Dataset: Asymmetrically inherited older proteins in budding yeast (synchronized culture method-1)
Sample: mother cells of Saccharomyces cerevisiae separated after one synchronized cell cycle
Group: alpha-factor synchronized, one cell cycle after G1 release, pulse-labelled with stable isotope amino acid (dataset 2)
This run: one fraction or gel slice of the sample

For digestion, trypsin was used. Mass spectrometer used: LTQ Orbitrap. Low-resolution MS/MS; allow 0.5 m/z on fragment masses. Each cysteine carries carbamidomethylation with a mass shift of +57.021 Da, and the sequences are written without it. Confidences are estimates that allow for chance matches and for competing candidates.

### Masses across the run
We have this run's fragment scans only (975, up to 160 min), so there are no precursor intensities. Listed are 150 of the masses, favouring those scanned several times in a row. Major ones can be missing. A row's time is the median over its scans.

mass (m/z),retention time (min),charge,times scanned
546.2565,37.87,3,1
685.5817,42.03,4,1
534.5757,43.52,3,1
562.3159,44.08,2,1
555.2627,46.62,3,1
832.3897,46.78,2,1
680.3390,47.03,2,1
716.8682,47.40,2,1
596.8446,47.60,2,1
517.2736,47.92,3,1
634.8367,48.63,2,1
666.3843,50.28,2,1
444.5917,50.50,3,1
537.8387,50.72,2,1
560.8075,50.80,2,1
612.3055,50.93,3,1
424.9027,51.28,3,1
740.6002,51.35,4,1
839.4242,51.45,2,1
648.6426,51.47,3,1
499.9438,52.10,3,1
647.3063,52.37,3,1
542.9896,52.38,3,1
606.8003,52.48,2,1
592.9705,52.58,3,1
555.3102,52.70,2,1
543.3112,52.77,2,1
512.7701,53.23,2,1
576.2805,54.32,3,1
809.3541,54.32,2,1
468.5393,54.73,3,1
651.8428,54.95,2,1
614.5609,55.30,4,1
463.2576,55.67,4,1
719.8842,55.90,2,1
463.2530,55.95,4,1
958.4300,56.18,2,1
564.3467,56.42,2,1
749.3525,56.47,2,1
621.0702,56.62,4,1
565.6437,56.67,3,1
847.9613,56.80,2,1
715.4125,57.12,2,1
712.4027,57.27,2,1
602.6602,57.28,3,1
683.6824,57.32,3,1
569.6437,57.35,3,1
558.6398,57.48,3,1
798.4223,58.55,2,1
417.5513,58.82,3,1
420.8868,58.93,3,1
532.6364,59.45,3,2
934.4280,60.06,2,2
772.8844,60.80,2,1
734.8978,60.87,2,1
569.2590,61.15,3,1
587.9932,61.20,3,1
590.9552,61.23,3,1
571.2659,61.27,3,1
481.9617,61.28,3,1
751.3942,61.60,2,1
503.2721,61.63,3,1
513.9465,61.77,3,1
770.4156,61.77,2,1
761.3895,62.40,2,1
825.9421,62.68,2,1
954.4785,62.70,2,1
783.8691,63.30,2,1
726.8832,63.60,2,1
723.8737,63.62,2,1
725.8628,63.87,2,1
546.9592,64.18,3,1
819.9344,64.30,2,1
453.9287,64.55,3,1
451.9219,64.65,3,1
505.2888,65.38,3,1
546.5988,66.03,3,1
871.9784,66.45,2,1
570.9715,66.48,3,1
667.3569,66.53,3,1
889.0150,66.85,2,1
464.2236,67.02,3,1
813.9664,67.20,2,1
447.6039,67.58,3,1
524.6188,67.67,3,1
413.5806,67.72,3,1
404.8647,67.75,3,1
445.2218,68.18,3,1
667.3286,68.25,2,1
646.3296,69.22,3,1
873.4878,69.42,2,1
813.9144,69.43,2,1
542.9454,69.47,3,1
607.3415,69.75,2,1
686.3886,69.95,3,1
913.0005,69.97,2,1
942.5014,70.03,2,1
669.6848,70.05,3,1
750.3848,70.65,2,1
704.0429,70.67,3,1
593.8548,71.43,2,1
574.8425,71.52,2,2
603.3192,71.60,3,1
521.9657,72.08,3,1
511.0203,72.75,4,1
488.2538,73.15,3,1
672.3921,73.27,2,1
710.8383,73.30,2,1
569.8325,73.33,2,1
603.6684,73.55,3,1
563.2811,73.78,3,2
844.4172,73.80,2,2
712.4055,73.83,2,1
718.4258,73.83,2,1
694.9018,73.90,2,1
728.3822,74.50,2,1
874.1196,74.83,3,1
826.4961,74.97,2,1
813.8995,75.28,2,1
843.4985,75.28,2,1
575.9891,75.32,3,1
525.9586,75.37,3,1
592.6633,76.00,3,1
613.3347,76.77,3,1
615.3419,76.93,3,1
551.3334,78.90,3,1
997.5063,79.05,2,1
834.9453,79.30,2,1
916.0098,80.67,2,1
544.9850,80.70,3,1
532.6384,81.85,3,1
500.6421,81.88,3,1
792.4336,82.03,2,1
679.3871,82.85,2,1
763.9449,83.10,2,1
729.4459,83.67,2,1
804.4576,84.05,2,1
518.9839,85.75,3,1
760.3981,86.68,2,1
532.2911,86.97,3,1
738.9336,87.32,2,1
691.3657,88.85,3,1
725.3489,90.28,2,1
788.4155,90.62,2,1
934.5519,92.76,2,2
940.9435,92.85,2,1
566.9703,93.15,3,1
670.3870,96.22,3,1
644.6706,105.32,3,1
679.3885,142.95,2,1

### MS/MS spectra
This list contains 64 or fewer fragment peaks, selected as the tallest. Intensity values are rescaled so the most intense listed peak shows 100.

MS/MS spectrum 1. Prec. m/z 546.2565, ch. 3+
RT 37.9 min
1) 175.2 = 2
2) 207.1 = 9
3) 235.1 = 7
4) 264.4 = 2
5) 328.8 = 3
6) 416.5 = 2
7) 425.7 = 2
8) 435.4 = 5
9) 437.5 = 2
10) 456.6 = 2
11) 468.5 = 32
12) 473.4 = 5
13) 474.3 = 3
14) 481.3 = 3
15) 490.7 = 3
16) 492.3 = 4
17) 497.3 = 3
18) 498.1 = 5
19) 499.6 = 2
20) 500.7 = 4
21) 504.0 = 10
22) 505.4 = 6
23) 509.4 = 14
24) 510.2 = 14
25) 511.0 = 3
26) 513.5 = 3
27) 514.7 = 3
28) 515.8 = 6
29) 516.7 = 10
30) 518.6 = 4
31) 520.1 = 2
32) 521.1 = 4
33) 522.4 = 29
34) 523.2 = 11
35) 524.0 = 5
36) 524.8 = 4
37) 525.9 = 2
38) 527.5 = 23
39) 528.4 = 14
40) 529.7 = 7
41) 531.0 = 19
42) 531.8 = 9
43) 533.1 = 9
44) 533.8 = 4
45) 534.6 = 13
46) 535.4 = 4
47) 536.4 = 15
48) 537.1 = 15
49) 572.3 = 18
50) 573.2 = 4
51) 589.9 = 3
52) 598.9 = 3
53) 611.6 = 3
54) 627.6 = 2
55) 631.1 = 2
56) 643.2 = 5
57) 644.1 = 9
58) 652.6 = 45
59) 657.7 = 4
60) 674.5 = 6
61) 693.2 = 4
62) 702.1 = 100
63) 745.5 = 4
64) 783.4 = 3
Annotated peaks: [(175.2, "y1"), (207.1, "a2"), (235.1, "b2"), (468.5, "y11^3+"), (504.0, "y8^2+"), (572.3, "y9^2+"), (631.1, "b5"), (652.6, "y10^2+"), (674.5, "y5"), (702.1, "y11^2+"), (745.5, "y6")]
Shortlist:
  AYVCHCTAEEIKR, probability 99%
Protein: Glutamine--tRNA ligase (GLN4, P13188)

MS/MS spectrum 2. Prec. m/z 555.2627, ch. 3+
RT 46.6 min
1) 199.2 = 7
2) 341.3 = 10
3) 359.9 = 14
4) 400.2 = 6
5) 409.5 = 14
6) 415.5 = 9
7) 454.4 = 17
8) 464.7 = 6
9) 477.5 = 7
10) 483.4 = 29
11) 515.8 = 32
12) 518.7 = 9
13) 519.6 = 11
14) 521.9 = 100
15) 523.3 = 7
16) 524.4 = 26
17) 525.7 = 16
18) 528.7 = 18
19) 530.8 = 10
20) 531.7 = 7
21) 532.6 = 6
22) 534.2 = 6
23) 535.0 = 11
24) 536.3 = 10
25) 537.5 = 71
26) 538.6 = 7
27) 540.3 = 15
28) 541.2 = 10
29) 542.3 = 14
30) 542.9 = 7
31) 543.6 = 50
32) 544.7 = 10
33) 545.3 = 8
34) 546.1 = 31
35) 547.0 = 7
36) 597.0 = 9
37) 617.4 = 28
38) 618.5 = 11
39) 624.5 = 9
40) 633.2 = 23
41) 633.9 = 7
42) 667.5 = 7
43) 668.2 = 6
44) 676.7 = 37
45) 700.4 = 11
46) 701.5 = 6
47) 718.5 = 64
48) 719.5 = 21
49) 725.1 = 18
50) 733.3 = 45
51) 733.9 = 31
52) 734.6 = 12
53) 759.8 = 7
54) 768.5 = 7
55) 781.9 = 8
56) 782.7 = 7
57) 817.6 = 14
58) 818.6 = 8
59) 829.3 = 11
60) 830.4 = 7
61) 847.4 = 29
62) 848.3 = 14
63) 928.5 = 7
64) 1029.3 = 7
Annotated peaks: [(199.2, "b2"), (341.3, "y3"), (359.9, "b7^2+ or y6^2+"), (400.2, "b4"), (409.5, "y7^2+"), (454.4, "y4"), (521.9, "y14^3+"), (524.4, "b10^2+"), (540.3, "b6-18"), (597.0, "b11-18^2+"), (617.4, "y5"), (618.5, "y5 isotope"), (633.2, "y11^2+"), (667.5, "y12-18^2+"), (676.7, "y12^2+"), (700.4, "y6-18 or b7-18"), (718.5, "y6"), (719.5, "y6 isotope"), (733.3, "y13^2+"), (781.9, "y14^2+"), (817.6, "y7"), (818.6, "y7 isotope"), (847.4, "b8"), (848.3, "b8 isotope"), (928.5, "b9-18")]
Shortlist:
  TPNSGTCEVTYIGHK, probability 99%
Protein: General transcriptional corepressor TUP1 (TUP1, P16649)

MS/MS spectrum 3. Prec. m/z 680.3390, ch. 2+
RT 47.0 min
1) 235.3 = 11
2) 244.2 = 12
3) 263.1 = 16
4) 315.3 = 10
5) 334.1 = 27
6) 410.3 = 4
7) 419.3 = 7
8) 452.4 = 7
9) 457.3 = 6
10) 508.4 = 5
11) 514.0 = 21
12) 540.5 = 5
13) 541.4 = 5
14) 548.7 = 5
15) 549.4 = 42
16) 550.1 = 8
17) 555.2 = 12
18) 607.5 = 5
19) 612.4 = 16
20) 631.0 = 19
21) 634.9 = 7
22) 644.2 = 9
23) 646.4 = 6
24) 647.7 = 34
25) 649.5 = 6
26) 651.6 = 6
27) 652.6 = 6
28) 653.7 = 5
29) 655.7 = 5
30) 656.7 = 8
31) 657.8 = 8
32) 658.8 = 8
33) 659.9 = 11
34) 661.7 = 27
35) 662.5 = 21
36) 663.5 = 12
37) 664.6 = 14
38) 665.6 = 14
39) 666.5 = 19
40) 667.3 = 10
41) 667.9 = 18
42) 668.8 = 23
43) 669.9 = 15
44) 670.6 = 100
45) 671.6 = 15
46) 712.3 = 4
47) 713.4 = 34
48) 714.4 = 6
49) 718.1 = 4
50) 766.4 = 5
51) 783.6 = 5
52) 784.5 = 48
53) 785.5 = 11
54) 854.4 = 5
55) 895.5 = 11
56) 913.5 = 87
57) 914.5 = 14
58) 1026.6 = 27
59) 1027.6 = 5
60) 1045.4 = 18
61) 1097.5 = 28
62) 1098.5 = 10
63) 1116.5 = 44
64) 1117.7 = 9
Annotated peaks: [(235.3, "a2"), (244.2, "y2"), (263.1, "b2"), (315.3, "y3"), (334.1, "b3"), (419.3, "a4"), (452.4, "y4"), (457.3, "y8^2+"), (514.0, "y9^2+"), (549.4, "y10^2+"), (612.4, "y5"), (631.0, "y11^2+"), (647.7, "b6"), (713.4, "y6"), (714.4, "y6 isotope"), (766.4, "y7-18"), (784.5, "y7"), (785.5, "y7 isotope"), (895.5, "y8-18"), (913.5, "y8"), (914.5, "y8 isotope"), (1026.6, "y9"), (1045.4, "b9"), (1097.5, "y10"), (1116.5, "b10"), (1117.7, "b10 isotope")]
Shortlist:
  VYAIEATCHAPK, probability 99%
Protein: Sterol 24-C-methyltransferase ERG6 (ERG6, P25087)

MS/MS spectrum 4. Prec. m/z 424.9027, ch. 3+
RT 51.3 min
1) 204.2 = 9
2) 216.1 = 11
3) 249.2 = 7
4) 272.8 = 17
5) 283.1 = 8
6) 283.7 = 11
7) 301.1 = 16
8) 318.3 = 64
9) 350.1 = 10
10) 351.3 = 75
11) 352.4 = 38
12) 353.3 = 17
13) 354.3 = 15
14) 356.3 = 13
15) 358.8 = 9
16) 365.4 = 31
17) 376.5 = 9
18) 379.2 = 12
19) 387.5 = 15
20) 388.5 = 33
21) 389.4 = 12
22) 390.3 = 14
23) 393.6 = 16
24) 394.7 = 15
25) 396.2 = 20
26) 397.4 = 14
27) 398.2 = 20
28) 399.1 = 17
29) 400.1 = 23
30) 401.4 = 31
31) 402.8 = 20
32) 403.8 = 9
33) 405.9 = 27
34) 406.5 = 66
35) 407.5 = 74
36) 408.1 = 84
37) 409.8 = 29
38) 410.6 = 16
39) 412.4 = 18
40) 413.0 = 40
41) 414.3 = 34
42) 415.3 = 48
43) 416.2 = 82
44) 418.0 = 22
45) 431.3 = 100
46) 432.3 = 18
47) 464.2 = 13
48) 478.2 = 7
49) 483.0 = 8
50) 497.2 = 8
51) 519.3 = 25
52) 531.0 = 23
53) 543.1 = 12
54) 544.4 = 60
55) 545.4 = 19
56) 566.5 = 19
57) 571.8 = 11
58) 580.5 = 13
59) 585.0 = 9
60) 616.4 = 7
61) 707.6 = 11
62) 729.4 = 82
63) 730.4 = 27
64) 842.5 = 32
Annotated peaks: [(204.2, "y2"), (216.1, "y4^2+"), (272.8, "y5^2+"), (283.7, "b5^2+"), (318.3, "y3"), (365.4, "b6^2+"), (431.3, "y4"), (432.3, "y4 isotope"), (478.2, "b8^2+"), (531.0, "y9^2+"), (544.4, "y5"), (545.4, "y5 isotope"), (580.5, "y10^2+"), (729.4, "b6"), (730.4, "b6 isotope"), (842.5, "b7")]
Shortlist:
  LVHSEYLINGK, probability 99%
Protein: Signal recognition particle subunit SRP68 (SRP68, P38687)

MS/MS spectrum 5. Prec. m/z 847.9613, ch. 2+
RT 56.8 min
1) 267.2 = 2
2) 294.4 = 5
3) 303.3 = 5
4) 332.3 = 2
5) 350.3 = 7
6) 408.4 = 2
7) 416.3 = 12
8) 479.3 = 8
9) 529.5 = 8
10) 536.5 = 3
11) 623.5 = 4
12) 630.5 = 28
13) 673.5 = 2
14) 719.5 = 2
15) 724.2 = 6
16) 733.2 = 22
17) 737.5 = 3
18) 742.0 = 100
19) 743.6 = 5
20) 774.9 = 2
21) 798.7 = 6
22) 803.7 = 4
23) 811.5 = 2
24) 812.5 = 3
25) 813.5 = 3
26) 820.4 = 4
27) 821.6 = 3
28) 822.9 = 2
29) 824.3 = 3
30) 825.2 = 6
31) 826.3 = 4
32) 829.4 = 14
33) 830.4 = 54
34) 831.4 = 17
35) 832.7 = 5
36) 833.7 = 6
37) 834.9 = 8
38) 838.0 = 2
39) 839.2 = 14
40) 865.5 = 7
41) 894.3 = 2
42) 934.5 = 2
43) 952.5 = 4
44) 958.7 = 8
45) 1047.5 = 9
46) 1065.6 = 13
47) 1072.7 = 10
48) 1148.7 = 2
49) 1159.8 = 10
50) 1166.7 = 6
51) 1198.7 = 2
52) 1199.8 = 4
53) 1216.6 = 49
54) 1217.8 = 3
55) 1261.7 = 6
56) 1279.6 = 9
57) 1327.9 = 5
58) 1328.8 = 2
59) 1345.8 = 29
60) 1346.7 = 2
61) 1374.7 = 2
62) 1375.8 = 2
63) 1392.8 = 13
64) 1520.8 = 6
Annotated peaks: [(303.3, "y2"), (332.3, "b3-18"), (350.3, "b3"), (416.3, "y3"), (479.3, "b4"), (529.5, "y4"), (536.5, "b5"), (623.5, "b6"), (630.5, "y5"), (719.5, "b7-18"), (733.2, "y13-18^2+"), (737.5, "b7"), (742.0, "y13^2+"), (743.6, "y6"), (798.7, "y14^2+"), (812.5, "y7-18"), (830.4, "y7"), (831.4, "y7 isotope"), (839.2, "precursor-18^2+"), (865.5, "b8"), (934.5, "b9-18"), (952.5, "b9"), (958.7, "y8"), (1047.5, "b10-18"), (1065.6, "b10"), (1072.7, "y9"), (1148.7, "b11-18"), (1159.8, "y10"), (1166.7, "b11"), (1198.7, "y11-18"), (1199.8, "y11-17"), (1216.6, "y11"), (1217.8, "y11 isotope"), (1261.7, "b12-18"), (1279.6, "b12"), (1327.9, "y12-18"), (1345.8, "y12"), (1346.7, "y12 isotope"), (1374.7, "b13-18"), (1392.8, "b13"), (1520.8, "b14")]
Shortlist:
  VLHEGSNQSITLIQR, probability 99%
Protein: Protein LSM12 (LSM12, P38828)

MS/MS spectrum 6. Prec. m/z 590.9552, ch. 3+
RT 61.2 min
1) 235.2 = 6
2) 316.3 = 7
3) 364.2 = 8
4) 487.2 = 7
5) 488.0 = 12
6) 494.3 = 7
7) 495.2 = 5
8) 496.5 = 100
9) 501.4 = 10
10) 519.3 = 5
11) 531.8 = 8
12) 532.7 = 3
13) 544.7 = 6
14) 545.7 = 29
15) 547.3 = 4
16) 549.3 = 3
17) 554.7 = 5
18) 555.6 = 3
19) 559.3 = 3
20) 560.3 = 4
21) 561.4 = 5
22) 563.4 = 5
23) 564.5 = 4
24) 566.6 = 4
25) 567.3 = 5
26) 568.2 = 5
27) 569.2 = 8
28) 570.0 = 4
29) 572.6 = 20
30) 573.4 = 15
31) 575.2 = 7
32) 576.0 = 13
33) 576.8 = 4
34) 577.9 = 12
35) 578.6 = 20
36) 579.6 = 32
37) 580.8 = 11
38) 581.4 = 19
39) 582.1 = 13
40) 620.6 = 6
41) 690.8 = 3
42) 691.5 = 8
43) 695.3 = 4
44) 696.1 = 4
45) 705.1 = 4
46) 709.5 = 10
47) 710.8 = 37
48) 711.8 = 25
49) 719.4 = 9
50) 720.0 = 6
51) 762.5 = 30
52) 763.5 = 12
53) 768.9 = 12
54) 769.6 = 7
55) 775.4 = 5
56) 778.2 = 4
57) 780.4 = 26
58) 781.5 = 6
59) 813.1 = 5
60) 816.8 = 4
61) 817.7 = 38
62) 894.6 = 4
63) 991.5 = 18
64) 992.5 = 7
Annotated peaks: [(235.2, "b2"), (316.3, "b3-18"), (496.5, "y8^2+ or b9^2+"), (531.8, "y9^2+"), (545.7, "y14^3+"), (691.5, "b6-18"), (709.5, "b6"), (710.8, "y12-17^2+ or y12-18^2+"), (719.4, "y12^2+"), (762.5, "b7-18 or y6-18"), (768.9, "y13^2+"), (780.4, "y6 or b7"), (817.7, "y14^2+"), (991.5, "y8 or b9")]
Shortlist:
  HPVFDIAPNCLHCGK[Label:13C(6)], probability 99%
Protein: RQC trigger complex subunit RQT4 (RQT4, P36119)

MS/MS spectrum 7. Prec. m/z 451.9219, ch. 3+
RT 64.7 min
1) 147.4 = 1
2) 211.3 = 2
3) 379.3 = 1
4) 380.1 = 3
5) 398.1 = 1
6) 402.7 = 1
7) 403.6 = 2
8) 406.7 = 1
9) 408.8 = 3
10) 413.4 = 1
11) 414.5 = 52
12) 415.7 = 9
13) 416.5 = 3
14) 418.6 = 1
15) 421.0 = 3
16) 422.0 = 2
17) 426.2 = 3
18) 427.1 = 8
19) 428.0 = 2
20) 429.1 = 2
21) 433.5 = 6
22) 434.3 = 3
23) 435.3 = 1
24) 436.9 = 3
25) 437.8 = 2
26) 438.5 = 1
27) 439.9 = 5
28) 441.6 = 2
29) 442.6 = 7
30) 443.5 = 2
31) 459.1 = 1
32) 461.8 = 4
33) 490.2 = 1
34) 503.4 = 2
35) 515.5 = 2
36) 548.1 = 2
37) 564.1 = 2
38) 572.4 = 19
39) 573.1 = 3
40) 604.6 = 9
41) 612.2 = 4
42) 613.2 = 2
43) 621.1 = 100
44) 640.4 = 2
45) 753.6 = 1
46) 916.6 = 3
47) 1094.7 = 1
Annotated peaks: [(414.5, "y10^3+"), (426.2, "b7^2+"), (515.5, "y8^2+"), (572.4, "y9^2+"), (604.6, "b10^2+"), (621.1, "y10^2+"), (916.6, "y7")]
Shortlist:
  IPNIYLHQIDK, probability 99%
Protein: ER-retained PMA1-suppressing protein 1 (EPS1, P40557)

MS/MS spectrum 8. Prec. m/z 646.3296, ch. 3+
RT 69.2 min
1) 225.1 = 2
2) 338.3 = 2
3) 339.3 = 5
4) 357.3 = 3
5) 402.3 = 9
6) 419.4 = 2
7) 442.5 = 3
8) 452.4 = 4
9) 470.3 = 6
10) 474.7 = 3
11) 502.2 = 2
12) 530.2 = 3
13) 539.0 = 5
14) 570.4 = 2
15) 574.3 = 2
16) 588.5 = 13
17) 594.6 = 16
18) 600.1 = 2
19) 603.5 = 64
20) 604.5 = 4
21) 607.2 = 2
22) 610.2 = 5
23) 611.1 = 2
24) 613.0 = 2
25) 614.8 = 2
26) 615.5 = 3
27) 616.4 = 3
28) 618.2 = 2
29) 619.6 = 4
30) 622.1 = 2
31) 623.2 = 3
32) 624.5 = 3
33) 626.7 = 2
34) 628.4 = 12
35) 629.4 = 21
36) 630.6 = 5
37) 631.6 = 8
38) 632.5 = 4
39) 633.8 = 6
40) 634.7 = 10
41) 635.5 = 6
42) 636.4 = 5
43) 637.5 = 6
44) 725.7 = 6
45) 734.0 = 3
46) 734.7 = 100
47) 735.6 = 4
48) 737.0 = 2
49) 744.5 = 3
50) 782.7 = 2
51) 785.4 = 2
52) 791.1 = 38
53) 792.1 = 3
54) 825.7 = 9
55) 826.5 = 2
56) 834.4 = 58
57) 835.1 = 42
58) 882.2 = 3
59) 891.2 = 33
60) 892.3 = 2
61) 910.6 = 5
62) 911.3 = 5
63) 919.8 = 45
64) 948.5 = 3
Annotated peaks: [(357.3, "b4"), (452.4, "b5-18"), (470.3, "b5"), (474.7, "y8^2+"), (539.0, "y9^2+"), (588.5, "y10^2+"), (594.6, "y15^3+"), (734.7, "y12^2+"), (791.1, "y13^2+"), (825.7, "y14-18^2+ or y14-17^2+"), (834.4, "y14^2+"), (891.2, "y15^2+"), (919.8, "y16^2+"), (948.5, "y8")]
Shortlist:
  VGLSLYEVQYNTHTNAK, probability 99%
Protein: Retrograde regulation protein 2 (RTG2, P32608)

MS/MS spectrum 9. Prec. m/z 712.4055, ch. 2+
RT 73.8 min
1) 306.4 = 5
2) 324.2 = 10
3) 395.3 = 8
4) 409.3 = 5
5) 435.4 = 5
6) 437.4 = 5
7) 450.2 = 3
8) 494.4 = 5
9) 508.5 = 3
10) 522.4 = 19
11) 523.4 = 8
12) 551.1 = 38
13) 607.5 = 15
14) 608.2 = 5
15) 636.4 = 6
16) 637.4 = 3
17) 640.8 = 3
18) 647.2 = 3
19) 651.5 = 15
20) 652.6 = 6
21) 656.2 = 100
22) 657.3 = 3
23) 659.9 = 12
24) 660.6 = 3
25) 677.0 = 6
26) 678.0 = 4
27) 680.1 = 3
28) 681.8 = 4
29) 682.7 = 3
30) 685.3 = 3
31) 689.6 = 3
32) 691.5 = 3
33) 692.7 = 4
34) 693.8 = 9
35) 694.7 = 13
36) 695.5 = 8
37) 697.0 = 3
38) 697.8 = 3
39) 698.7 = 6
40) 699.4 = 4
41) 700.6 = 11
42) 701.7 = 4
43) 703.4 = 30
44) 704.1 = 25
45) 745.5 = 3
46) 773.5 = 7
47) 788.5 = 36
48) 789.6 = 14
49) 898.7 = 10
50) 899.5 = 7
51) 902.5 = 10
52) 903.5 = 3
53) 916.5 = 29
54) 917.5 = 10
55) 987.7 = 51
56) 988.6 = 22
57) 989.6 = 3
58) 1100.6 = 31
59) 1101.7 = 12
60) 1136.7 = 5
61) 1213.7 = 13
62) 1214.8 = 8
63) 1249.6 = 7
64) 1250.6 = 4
Annotated peaks: [(306.4, "b3-18"), (324.2, "b3"), (409.3, "a4"), (435.4, "y3"), (437.4, "b4"), (494.4, "y8^2+"), (508.5, "b5"), (522.4, "y4"), (523.4, "y4 isotope"), (551.1, "y9^2+"), (607.5, "y10^2+"), (636.4, "b6"), (637.4, "b6 isotope"), (651.5, "y5"), (652.6, "y5 isotope"), (656.2, "y11^2+"), (703.4, "precursor-18^2+"), (745.5, "a7"), (773.5, "b7"), (788.5, "y6"), (789.6, "y6 isotope"), (902.5, "b8"), (903.5, "b8 isotope"), (916.5, "y7"), (917.5, "y7 isotope"), (987.7, "y8"), (988.6, "y8 isotope"), (989.6, "b9"), (1100.6, "y9"), (1101.7, "y9 isotope"), (1136.7, "b10"), (1213.7, "y10"), (1214.8, "y10 isotope")]
Shortlist:
  IPILAQHESFLR, probability 99%
Protein: 26S proteasome regulatory subunit RPN9 (RPN9, Q04062)

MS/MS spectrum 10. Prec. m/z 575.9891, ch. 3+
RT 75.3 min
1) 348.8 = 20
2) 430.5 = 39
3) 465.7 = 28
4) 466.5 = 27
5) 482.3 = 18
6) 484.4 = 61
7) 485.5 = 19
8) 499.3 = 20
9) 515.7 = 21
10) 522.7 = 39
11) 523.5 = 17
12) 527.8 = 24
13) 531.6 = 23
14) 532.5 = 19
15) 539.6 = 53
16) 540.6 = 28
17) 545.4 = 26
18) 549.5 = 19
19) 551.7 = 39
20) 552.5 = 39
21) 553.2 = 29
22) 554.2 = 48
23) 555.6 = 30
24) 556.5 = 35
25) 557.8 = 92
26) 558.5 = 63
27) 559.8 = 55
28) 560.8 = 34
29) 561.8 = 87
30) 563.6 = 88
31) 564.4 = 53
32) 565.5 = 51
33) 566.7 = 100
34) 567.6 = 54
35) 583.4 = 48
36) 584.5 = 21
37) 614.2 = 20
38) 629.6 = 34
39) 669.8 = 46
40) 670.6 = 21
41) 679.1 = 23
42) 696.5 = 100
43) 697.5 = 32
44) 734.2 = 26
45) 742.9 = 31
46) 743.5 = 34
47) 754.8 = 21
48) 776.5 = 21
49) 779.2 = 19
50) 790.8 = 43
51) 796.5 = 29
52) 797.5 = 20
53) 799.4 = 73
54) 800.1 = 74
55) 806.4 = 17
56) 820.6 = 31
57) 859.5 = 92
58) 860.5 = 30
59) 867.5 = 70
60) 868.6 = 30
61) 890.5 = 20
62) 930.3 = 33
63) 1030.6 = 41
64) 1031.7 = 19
Annotated peaks: [(348.8, "y6^2+ or y9^3+"), (430.5, "y7^2+"), (465.7, "y8^2+"), (482.3, "b4-17"), (484.4, "y4"), (485.5, "y4 isotope"), (499.3, "b4"), (522.7, "y9^2+"), (583.4, "y5"), (584.5, "y5 isotope"), (696.5, "y6"), (697.5, "y6 isotope"), (742.9, "y13^2+"), (754.8, "b13^2+"), (796.5, "b7"), (799.4, "y14^2+"), (859.5, "y7"), (860.5, "y7 isotope"), (867.5, "b8"), (868.6, "b8 isotope"), (1030.6, "b9"), (1031.7, "b9 isotope")]
Shortlist:
  KLEQPSLAYLVEHAK, probability 99%
Protein: Nuclear migration protein NUM1 (NUM1, Q00402)

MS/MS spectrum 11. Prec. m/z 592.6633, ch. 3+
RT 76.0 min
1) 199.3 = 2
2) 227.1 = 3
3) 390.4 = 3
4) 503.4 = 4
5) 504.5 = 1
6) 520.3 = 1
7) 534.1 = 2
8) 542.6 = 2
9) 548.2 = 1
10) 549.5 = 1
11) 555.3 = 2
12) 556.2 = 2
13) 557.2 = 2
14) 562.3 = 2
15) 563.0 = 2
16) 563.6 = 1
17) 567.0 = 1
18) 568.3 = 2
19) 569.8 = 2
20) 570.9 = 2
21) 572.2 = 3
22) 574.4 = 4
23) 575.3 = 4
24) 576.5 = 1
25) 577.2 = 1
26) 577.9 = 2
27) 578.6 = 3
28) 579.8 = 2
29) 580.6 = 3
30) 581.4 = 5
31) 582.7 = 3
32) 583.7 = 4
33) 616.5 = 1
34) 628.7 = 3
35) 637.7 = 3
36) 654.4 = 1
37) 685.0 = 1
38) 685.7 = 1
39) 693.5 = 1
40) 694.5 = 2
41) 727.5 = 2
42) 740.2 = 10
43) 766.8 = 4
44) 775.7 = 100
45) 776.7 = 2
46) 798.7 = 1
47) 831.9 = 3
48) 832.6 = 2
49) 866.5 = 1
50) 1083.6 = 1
Annotated peaks: [(199.3, "a2"), (227.1, "b2"), (390.4, "y3"), (503.4, "y4"), (504.5, "y4 isotope"), (542.6, "y10^2+"), (637.7, "b13^2+"), (740.2, "y14^2+"), (775.7, "y15^2+"), (831.9, "y16^2+")]
Shortlist:
  LLAGNSHPGLAELISQR, probability 99%
Protein: Ribose-phosphate pyrophosphokinase 2 (PRS2, P38620)

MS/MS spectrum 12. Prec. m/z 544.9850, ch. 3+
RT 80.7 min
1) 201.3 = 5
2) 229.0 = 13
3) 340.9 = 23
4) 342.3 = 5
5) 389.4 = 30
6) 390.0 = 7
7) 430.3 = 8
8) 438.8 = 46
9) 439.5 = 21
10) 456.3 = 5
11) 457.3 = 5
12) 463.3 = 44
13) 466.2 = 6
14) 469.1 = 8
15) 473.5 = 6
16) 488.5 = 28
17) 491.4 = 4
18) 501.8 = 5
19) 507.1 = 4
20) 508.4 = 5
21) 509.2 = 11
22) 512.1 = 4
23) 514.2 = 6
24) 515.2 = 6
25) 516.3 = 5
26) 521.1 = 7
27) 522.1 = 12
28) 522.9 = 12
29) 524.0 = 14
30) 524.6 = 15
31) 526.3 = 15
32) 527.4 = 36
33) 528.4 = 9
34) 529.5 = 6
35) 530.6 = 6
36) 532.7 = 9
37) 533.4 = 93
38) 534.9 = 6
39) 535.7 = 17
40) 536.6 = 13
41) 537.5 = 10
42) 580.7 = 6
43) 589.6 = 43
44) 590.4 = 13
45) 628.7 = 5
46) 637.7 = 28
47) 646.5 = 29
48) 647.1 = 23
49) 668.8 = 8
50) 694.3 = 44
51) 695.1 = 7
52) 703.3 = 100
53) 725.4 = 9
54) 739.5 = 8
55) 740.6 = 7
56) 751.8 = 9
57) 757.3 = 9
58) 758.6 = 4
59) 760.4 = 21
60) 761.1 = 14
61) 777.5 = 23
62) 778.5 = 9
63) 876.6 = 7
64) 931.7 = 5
Annotated peaks: [(201.3, "a2"), (229.0, "b2"), (340.9, "y6^2+"), (342.3, "b3"), (389.4, "y7^2+"), (430.3, "y4"), (438.8, "y8^2+"), (456.3, "b4"), (488.5, "y9^2+"), (526.3, "y5-17"), (589.6, "y11^2+"), (646.5, "y12^2+"), (703.3, "y13^2+"), (739.5, "b7-18"), (757.3, "b7"), (760.4, "y14^2+ or y7-17"), (777.5, "y7"), (778.5, "y7 isotope"), (876.6, "y8")]
Shortlist:
  IDLNTTVVPHIVVGR, probability 99%
Protein: Phosphoacetylglucosamine mutase (PCM1, P38628)

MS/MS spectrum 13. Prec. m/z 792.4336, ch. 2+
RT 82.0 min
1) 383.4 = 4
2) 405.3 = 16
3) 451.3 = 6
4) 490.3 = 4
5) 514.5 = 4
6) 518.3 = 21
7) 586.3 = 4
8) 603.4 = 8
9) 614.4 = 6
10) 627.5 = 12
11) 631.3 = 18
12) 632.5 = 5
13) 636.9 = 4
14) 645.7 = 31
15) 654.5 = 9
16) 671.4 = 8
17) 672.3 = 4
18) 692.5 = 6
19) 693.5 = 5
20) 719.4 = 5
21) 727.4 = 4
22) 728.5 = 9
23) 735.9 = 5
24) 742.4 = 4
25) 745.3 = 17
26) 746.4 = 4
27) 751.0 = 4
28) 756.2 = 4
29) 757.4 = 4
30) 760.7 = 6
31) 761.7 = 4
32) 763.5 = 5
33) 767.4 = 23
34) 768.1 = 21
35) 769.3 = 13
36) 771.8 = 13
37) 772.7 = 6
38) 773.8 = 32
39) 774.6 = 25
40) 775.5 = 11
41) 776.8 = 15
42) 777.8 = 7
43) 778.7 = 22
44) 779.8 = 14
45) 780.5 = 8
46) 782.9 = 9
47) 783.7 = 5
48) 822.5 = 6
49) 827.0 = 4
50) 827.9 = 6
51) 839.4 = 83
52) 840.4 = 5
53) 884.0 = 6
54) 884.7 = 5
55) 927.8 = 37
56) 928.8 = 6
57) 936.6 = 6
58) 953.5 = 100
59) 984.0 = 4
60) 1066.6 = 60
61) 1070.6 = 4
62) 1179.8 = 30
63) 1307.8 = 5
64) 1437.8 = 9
Annotated peaks: [(383.4, "y3"), (405.3, "b3"), (490.3, "a4"), (518.3, "b4"), (603.4, "a5"), (614.4, "b5-17"), (627.5, "y5"), (631.3, "b5"), (632.5, "b5 isotope"), (654.5, "y11^2+"), (727.4, "b6-18"), (728.5, "b6-17"), (735.9, "y12^2+"), (742.4, "y6"), (745.3, "b6"), (746.4, "b6 isotope"), (822.5, "y7-17"), (839.4, "y7"), (840.4, "y7 isotope"), (936.6, "y8-17"), (953.5, "y8"), (1066.6, "y9"), (1070.6, "b9"), (1179.8, "y10"), (1307.8, "y11"), (1437.8, "b12")]
Shortlist:
  LYQIINPDLMHVK, probability 99%
Protein: Nucleolar complex protein 4 (NOC4, Q06512)

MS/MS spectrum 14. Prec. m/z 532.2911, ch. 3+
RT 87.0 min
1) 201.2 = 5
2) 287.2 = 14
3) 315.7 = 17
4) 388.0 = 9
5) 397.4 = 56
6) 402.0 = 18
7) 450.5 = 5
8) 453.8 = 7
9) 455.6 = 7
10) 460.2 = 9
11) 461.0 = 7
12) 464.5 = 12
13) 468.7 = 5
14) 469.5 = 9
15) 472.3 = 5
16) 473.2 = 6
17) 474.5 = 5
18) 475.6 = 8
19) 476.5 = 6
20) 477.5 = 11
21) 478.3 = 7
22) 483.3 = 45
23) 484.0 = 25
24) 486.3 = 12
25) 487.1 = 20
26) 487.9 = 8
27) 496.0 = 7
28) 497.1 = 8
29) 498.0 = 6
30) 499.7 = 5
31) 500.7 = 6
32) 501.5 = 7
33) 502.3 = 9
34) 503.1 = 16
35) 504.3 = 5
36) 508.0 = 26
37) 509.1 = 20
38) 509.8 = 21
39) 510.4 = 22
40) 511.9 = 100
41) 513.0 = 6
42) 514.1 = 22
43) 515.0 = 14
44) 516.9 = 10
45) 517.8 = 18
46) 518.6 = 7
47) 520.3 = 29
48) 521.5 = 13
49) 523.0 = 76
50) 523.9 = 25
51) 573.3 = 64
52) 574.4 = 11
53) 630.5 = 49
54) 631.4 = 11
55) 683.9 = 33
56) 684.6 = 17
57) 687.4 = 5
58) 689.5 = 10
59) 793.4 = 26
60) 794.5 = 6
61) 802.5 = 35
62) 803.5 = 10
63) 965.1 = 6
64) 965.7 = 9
Annotated peaks: [(201.2, "a2"), (287.2, "y3-18 or y6^2+"), (315.7, "y7^2+"), (397.4, "y8^2+"), (402.0, "b7^2+"), (453.8, "y9^2+"), (474.5, "b8-18^2+"), (483.3, "b8^2+"), (503.1, "b9-18^2+"), (510.4, "y10^2+"), (511.9, "b9^2+"), (573.3, "y6"), (574.4, "y6 isotope"), (630.5, "y7"), (631.4, "y7 isotope"), (683.9, "y13^2+"), (687.4, "b13-18^2+"), (689.5, "b6"), (793.4, "y8"), (794.5, "y8 isotope"), (802.5, "b7"), (803.5, "b7 isotope"), (965.7, "b8")]
Shortlist:
  DLPHLLLYGPNGTGK, probability 99%
Protein: Replication factor C subunit 5 (RFC5, P38251)

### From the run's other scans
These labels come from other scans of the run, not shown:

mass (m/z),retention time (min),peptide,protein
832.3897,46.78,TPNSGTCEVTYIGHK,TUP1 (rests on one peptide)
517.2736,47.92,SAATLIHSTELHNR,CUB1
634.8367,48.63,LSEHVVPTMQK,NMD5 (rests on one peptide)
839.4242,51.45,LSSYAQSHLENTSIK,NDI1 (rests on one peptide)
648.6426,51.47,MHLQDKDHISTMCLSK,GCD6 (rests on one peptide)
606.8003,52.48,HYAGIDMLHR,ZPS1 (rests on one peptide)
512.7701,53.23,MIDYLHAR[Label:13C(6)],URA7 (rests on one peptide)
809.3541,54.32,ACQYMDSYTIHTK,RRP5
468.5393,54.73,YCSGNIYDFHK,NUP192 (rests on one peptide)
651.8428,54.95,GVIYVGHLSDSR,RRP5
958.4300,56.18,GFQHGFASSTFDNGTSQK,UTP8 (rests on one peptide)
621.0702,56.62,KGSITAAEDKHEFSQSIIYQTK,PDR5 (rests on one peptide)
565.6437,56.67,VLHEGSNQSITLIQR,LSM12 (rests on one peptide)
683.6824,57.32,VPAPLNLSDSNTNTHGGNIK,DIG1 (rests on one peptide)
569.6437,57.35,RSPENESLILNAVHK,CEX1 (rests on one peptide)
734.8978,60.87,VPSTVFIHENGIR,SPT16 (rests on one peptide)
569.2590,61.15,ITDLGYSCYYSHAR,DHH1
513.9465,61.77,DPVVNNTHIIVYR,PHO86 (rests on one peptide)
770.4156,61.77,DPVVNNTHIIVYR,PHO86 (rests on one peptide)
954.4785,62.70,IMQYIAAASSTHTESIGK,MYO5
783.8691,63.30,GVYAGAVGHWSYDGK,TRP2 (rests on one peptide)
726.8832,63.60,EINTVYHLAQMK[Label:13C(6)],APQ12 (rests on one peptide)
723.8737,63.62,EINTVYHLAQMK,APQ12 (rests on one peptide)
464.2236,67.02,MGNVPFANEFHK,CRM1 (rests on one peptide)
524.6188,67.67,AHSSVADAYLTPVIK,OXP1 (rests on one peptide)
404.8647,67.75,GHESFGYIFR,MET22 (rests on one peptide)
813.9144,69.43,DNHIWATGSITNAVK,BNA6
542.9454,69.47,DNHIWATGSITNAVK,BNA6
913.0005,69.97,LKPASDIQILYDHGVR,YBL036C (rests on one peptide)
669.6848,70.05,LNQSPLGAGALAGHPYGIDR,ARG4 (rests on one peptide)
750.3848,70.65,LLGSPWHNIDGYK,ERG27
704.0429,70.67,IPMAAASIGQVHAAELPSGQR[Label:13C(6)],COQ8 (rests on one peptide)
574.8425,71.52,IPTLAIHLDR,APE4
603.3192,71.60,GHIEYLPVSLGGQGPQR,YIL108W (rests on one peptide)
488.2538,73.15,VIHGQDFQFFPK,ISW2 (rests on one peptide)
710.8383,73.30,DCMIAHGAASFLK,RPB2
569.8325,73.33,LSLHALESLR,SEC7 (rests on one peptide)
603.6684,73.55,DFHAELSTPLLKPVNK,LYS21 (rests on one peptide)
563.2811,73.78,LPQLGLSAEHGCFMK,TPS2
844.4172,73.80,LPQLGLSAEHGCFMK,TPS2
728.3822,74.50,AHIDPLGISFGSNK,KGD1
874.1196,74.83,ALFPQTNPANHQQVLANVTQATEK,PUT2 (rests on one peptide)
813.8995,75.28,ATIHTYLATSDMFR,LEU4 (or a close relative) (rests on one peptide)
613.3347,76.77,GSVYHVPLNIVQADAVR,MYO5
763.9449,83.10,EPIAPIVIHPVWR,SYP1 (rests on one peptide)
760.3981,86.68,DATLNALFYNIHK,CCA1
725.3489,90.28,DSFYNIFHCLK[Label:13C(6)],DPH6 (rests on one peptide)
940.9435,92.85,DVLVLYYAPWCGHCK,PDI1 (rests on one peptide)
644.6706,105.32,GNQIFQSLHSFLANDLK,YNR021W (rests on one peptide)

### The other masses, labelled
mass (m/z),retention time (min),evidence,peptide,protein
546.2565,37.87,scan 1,AYVCHCTAEEIKR,GLN4
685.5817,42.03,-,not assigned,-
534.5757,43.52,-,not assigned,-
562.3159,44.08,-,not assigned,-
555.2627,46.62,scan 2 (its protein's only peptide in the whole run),TPNSGTCEVTYIGHK,TUP1 (rests on one peptide)
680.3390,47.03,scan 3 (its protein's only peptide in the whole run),VYAIEATCHAPK,ERG6 (rests on one peptide)
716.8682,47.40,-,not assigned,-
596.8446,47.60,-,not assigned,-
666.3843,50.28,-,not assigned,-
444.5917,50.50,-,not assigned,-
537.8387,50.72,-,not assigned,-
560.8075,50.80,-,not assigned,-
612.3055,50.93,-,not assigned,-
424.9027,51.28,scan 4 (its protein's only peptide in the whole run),LVHSEYLINGK,SRP68 (rests on one peptide)
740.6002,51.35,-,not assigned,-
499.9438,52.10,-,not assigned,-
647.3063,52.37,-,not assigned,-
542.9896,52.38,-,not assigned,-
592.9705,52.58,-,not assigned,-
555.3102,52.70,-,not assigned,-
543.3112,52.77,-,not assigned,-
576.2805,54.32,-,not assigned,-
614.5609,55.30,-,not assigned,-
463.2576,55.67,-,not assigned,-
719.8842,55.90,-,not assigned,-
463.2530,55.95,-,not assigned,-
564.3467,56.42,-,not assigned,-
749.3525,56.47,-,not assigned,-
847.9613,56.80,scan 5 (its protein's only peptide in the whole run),VLHEGSNQSITLIQR,LSM12 (rests on one peptide)
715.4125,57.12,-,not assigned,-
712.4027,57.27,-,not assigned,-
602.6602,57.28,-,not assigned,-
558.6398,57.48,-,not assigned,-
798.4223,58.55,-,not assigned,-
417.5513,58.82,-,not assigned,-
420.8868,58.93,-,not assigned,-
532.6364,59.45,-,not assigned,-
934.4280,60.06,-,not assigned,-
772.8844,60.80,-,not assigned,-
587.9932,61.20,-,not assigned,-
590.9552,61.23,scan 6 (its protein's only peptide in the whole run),HPVFDIAPNCLHCGK[Label:13C(6)],RQT4 (rests on one peptide)
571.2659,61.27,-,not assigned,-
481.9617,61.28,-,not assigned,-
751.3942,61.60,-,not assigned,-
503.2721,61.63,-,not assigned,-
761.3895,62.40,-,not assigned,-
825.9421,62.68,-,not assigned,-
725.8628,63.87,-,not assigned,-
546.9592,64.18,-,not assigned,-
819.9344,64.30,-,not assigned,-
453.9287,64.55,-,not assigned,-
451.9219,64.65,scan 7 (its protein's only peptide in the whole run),IPNIYLHQIDK,EPS1 (rests on one peptide)
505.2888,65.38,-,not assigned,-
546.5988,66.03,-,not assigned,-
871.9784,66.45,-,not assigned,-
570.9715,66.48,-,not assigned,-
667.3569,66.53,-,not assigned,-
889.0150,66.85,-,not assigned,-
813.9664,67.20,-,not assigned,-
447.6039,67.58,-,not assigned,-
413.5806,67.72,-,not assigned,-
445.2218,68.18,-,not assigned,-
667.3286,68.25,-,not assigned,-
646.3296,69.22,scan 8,VGLSLYEVQYNTHTNAK,RTG2
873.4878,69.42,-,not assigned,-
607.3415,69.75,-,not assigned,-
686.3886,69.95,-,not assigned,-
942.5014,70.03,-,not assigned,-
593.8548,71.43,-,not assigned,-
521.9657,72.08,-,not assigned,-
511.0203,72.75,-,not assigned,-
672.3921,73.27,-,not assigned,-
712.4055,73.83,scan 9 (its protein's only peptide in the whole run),IPILAQHESFLR,RPN9 (rests on one peptide)
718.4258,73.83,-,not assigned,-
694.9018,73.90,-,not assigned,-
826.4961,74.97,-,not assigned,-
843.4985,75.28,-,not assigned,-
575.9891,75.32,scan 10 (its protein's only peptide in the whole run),KLEQPSLAYLVEHAK,NUM1 (rests on one peptide)
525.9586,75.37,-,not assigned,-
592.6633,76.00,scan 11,LLAGNSHPGLAELISQR,PRS2
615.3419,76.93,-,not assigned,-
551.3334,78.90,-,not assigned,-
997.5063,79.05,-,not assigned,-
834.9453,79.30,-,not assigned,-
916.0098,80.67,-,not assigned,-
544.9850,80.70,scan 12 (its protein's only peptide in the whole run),IDLNTTVVPHIVVGR,PCM1 (rests on one peptide)
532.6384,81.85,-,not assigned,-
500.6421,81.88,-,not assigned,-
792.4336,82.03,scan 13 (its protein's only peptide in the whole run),LYQIINPDLMHVK,NOC4 (rests on one peptide)
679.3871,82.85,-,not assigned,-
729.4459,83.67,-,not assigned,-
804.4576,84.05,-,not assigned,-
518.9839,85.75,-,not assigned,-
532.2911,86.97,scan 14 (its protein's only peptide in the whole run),DLPHLLLYGPNGTGK,RFC5 (rests on one peptide)
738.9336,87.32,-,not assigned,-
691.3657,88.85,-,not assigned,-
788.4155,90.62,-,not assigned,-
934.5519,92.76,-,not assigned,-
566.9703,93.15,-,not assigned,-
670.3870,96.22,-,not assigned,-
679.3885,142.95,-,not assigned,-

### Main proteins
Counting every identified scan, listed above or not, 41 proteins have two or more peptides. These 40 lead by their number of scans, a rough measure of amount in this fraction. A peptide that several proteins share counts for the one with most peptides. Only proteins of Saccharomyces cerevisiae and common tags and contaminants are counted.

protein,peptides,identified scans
"Elongation factor 1-alpha (TEF1, P02994)",2,76
"Phosphoribosylformylglycinamidine synthase (ADE6, P38972)",6,9
"Trehalose-phosphatase (TPS2, P31688)",2,7
"Large ribosomal subunit protein uL4A (RPL4A, P10664)",4,6
"rRNA biogenesis protein RRP5 (RRP5, Q05022)",3,5
"DNA-directed RNA polymerase II subunit RPB2 (RPB2, P08518)",3,5
"Elongation factor 3A (YEF3, P16521)",2,5
"Protein transport protein SEC31 (SEC31, P38968)",3,4
"Phosphoglycerate kinase (PGK1, P00560)",3,4
"ATP-dependent RNA helicase DHH1 (DHH1, P39517)",2,4
"2-oxoglutarate dehydrogenase, mitochondrial (KGD1, P20967)",2,4
"Dihydrolipoyl dehydrogenase, mitochondrial (LPD1, P09624)",2,4
"Fumarate reductase 1 (FRD1, P32614)",2,4
"Fatty acid synthase subunit beta (FAS1, P07149)",2,4
"Glutamine--fructose-6-phosphate aminotransferase [isomerizing] (GFA1, P14742)",2,4
"Phosphoglucomutase 2 (PGM2, P37012)",2,3
"Glutamine--tRNA ligase (GLN4, P13188)",2,3
"Fatty acid synthase subunit alpha (FAS2, P19097)",2,3
"Nicotinate-nucleotide pyrophosphorylase [carboxylating] (BNA6, P43619)",2,3
"NADPH dehydrogenase 2 (OYE2, Q03558)",2,3
"Retrograde regulation protein 2 (RTG2, P32608)",2,3
"Enhancer of translation termination 1 (ETT1, Q08421)",2,3
"Ribose-phosphate pyrophosphokinase 1 (PRS1, P32895)",2,3
"Ribose-phosphate pyrophosphokinase 2 (PRS2, P38620)",2,3
"Enolase 2 (ENO2, P00925) (or a close relative)",2,3
"Small ribosomal subunit protein eS4B (RPS4B, P0CX36)",2,3
"26S proteasome regulatory subunit RPN1 (RPN1, P38764)",2,3
"Myosin-5 (MYO5, Q04439)",2,3
"Aspartyl aminopeptidase 4 (APE4, P38821)",2,3
"Small ribosomal subunit protein RACK1 (ASC1, P38011)",2,3
"CCA tRNA nucleotidyltransferase, mitochondrial (CCA1, P21269)",2,2
"3-keto-steroid reductase ERG27 (ERG27, Q12452)",2,2
"Cu(2+) suppressing and bleomycin sensitive protein 1 (CUB1, Q08977)",2,2
"Ceramide synthase subunit LIP1 (LIP1, Q03579)",2,2
"6-phosphogluconolactonase 3 (SOL3, P38858)",2,2
"GRASP65 homolog protein 1 (GRH1, Q04410)",2,2
"Ubiquitin-ribosomal protein eS31 fusion protein (RPS31, P05759)",2,2
"Mitogen-activated protein kinase SLT2/MPK1 (SLT2, Q00772)",2,2
"Glucosidase 2 subunit alpha (ROT2, P38138)",2,2
"Pyruvate carboxylase 1 (PYC1, P11154) (or a close relative)",2,2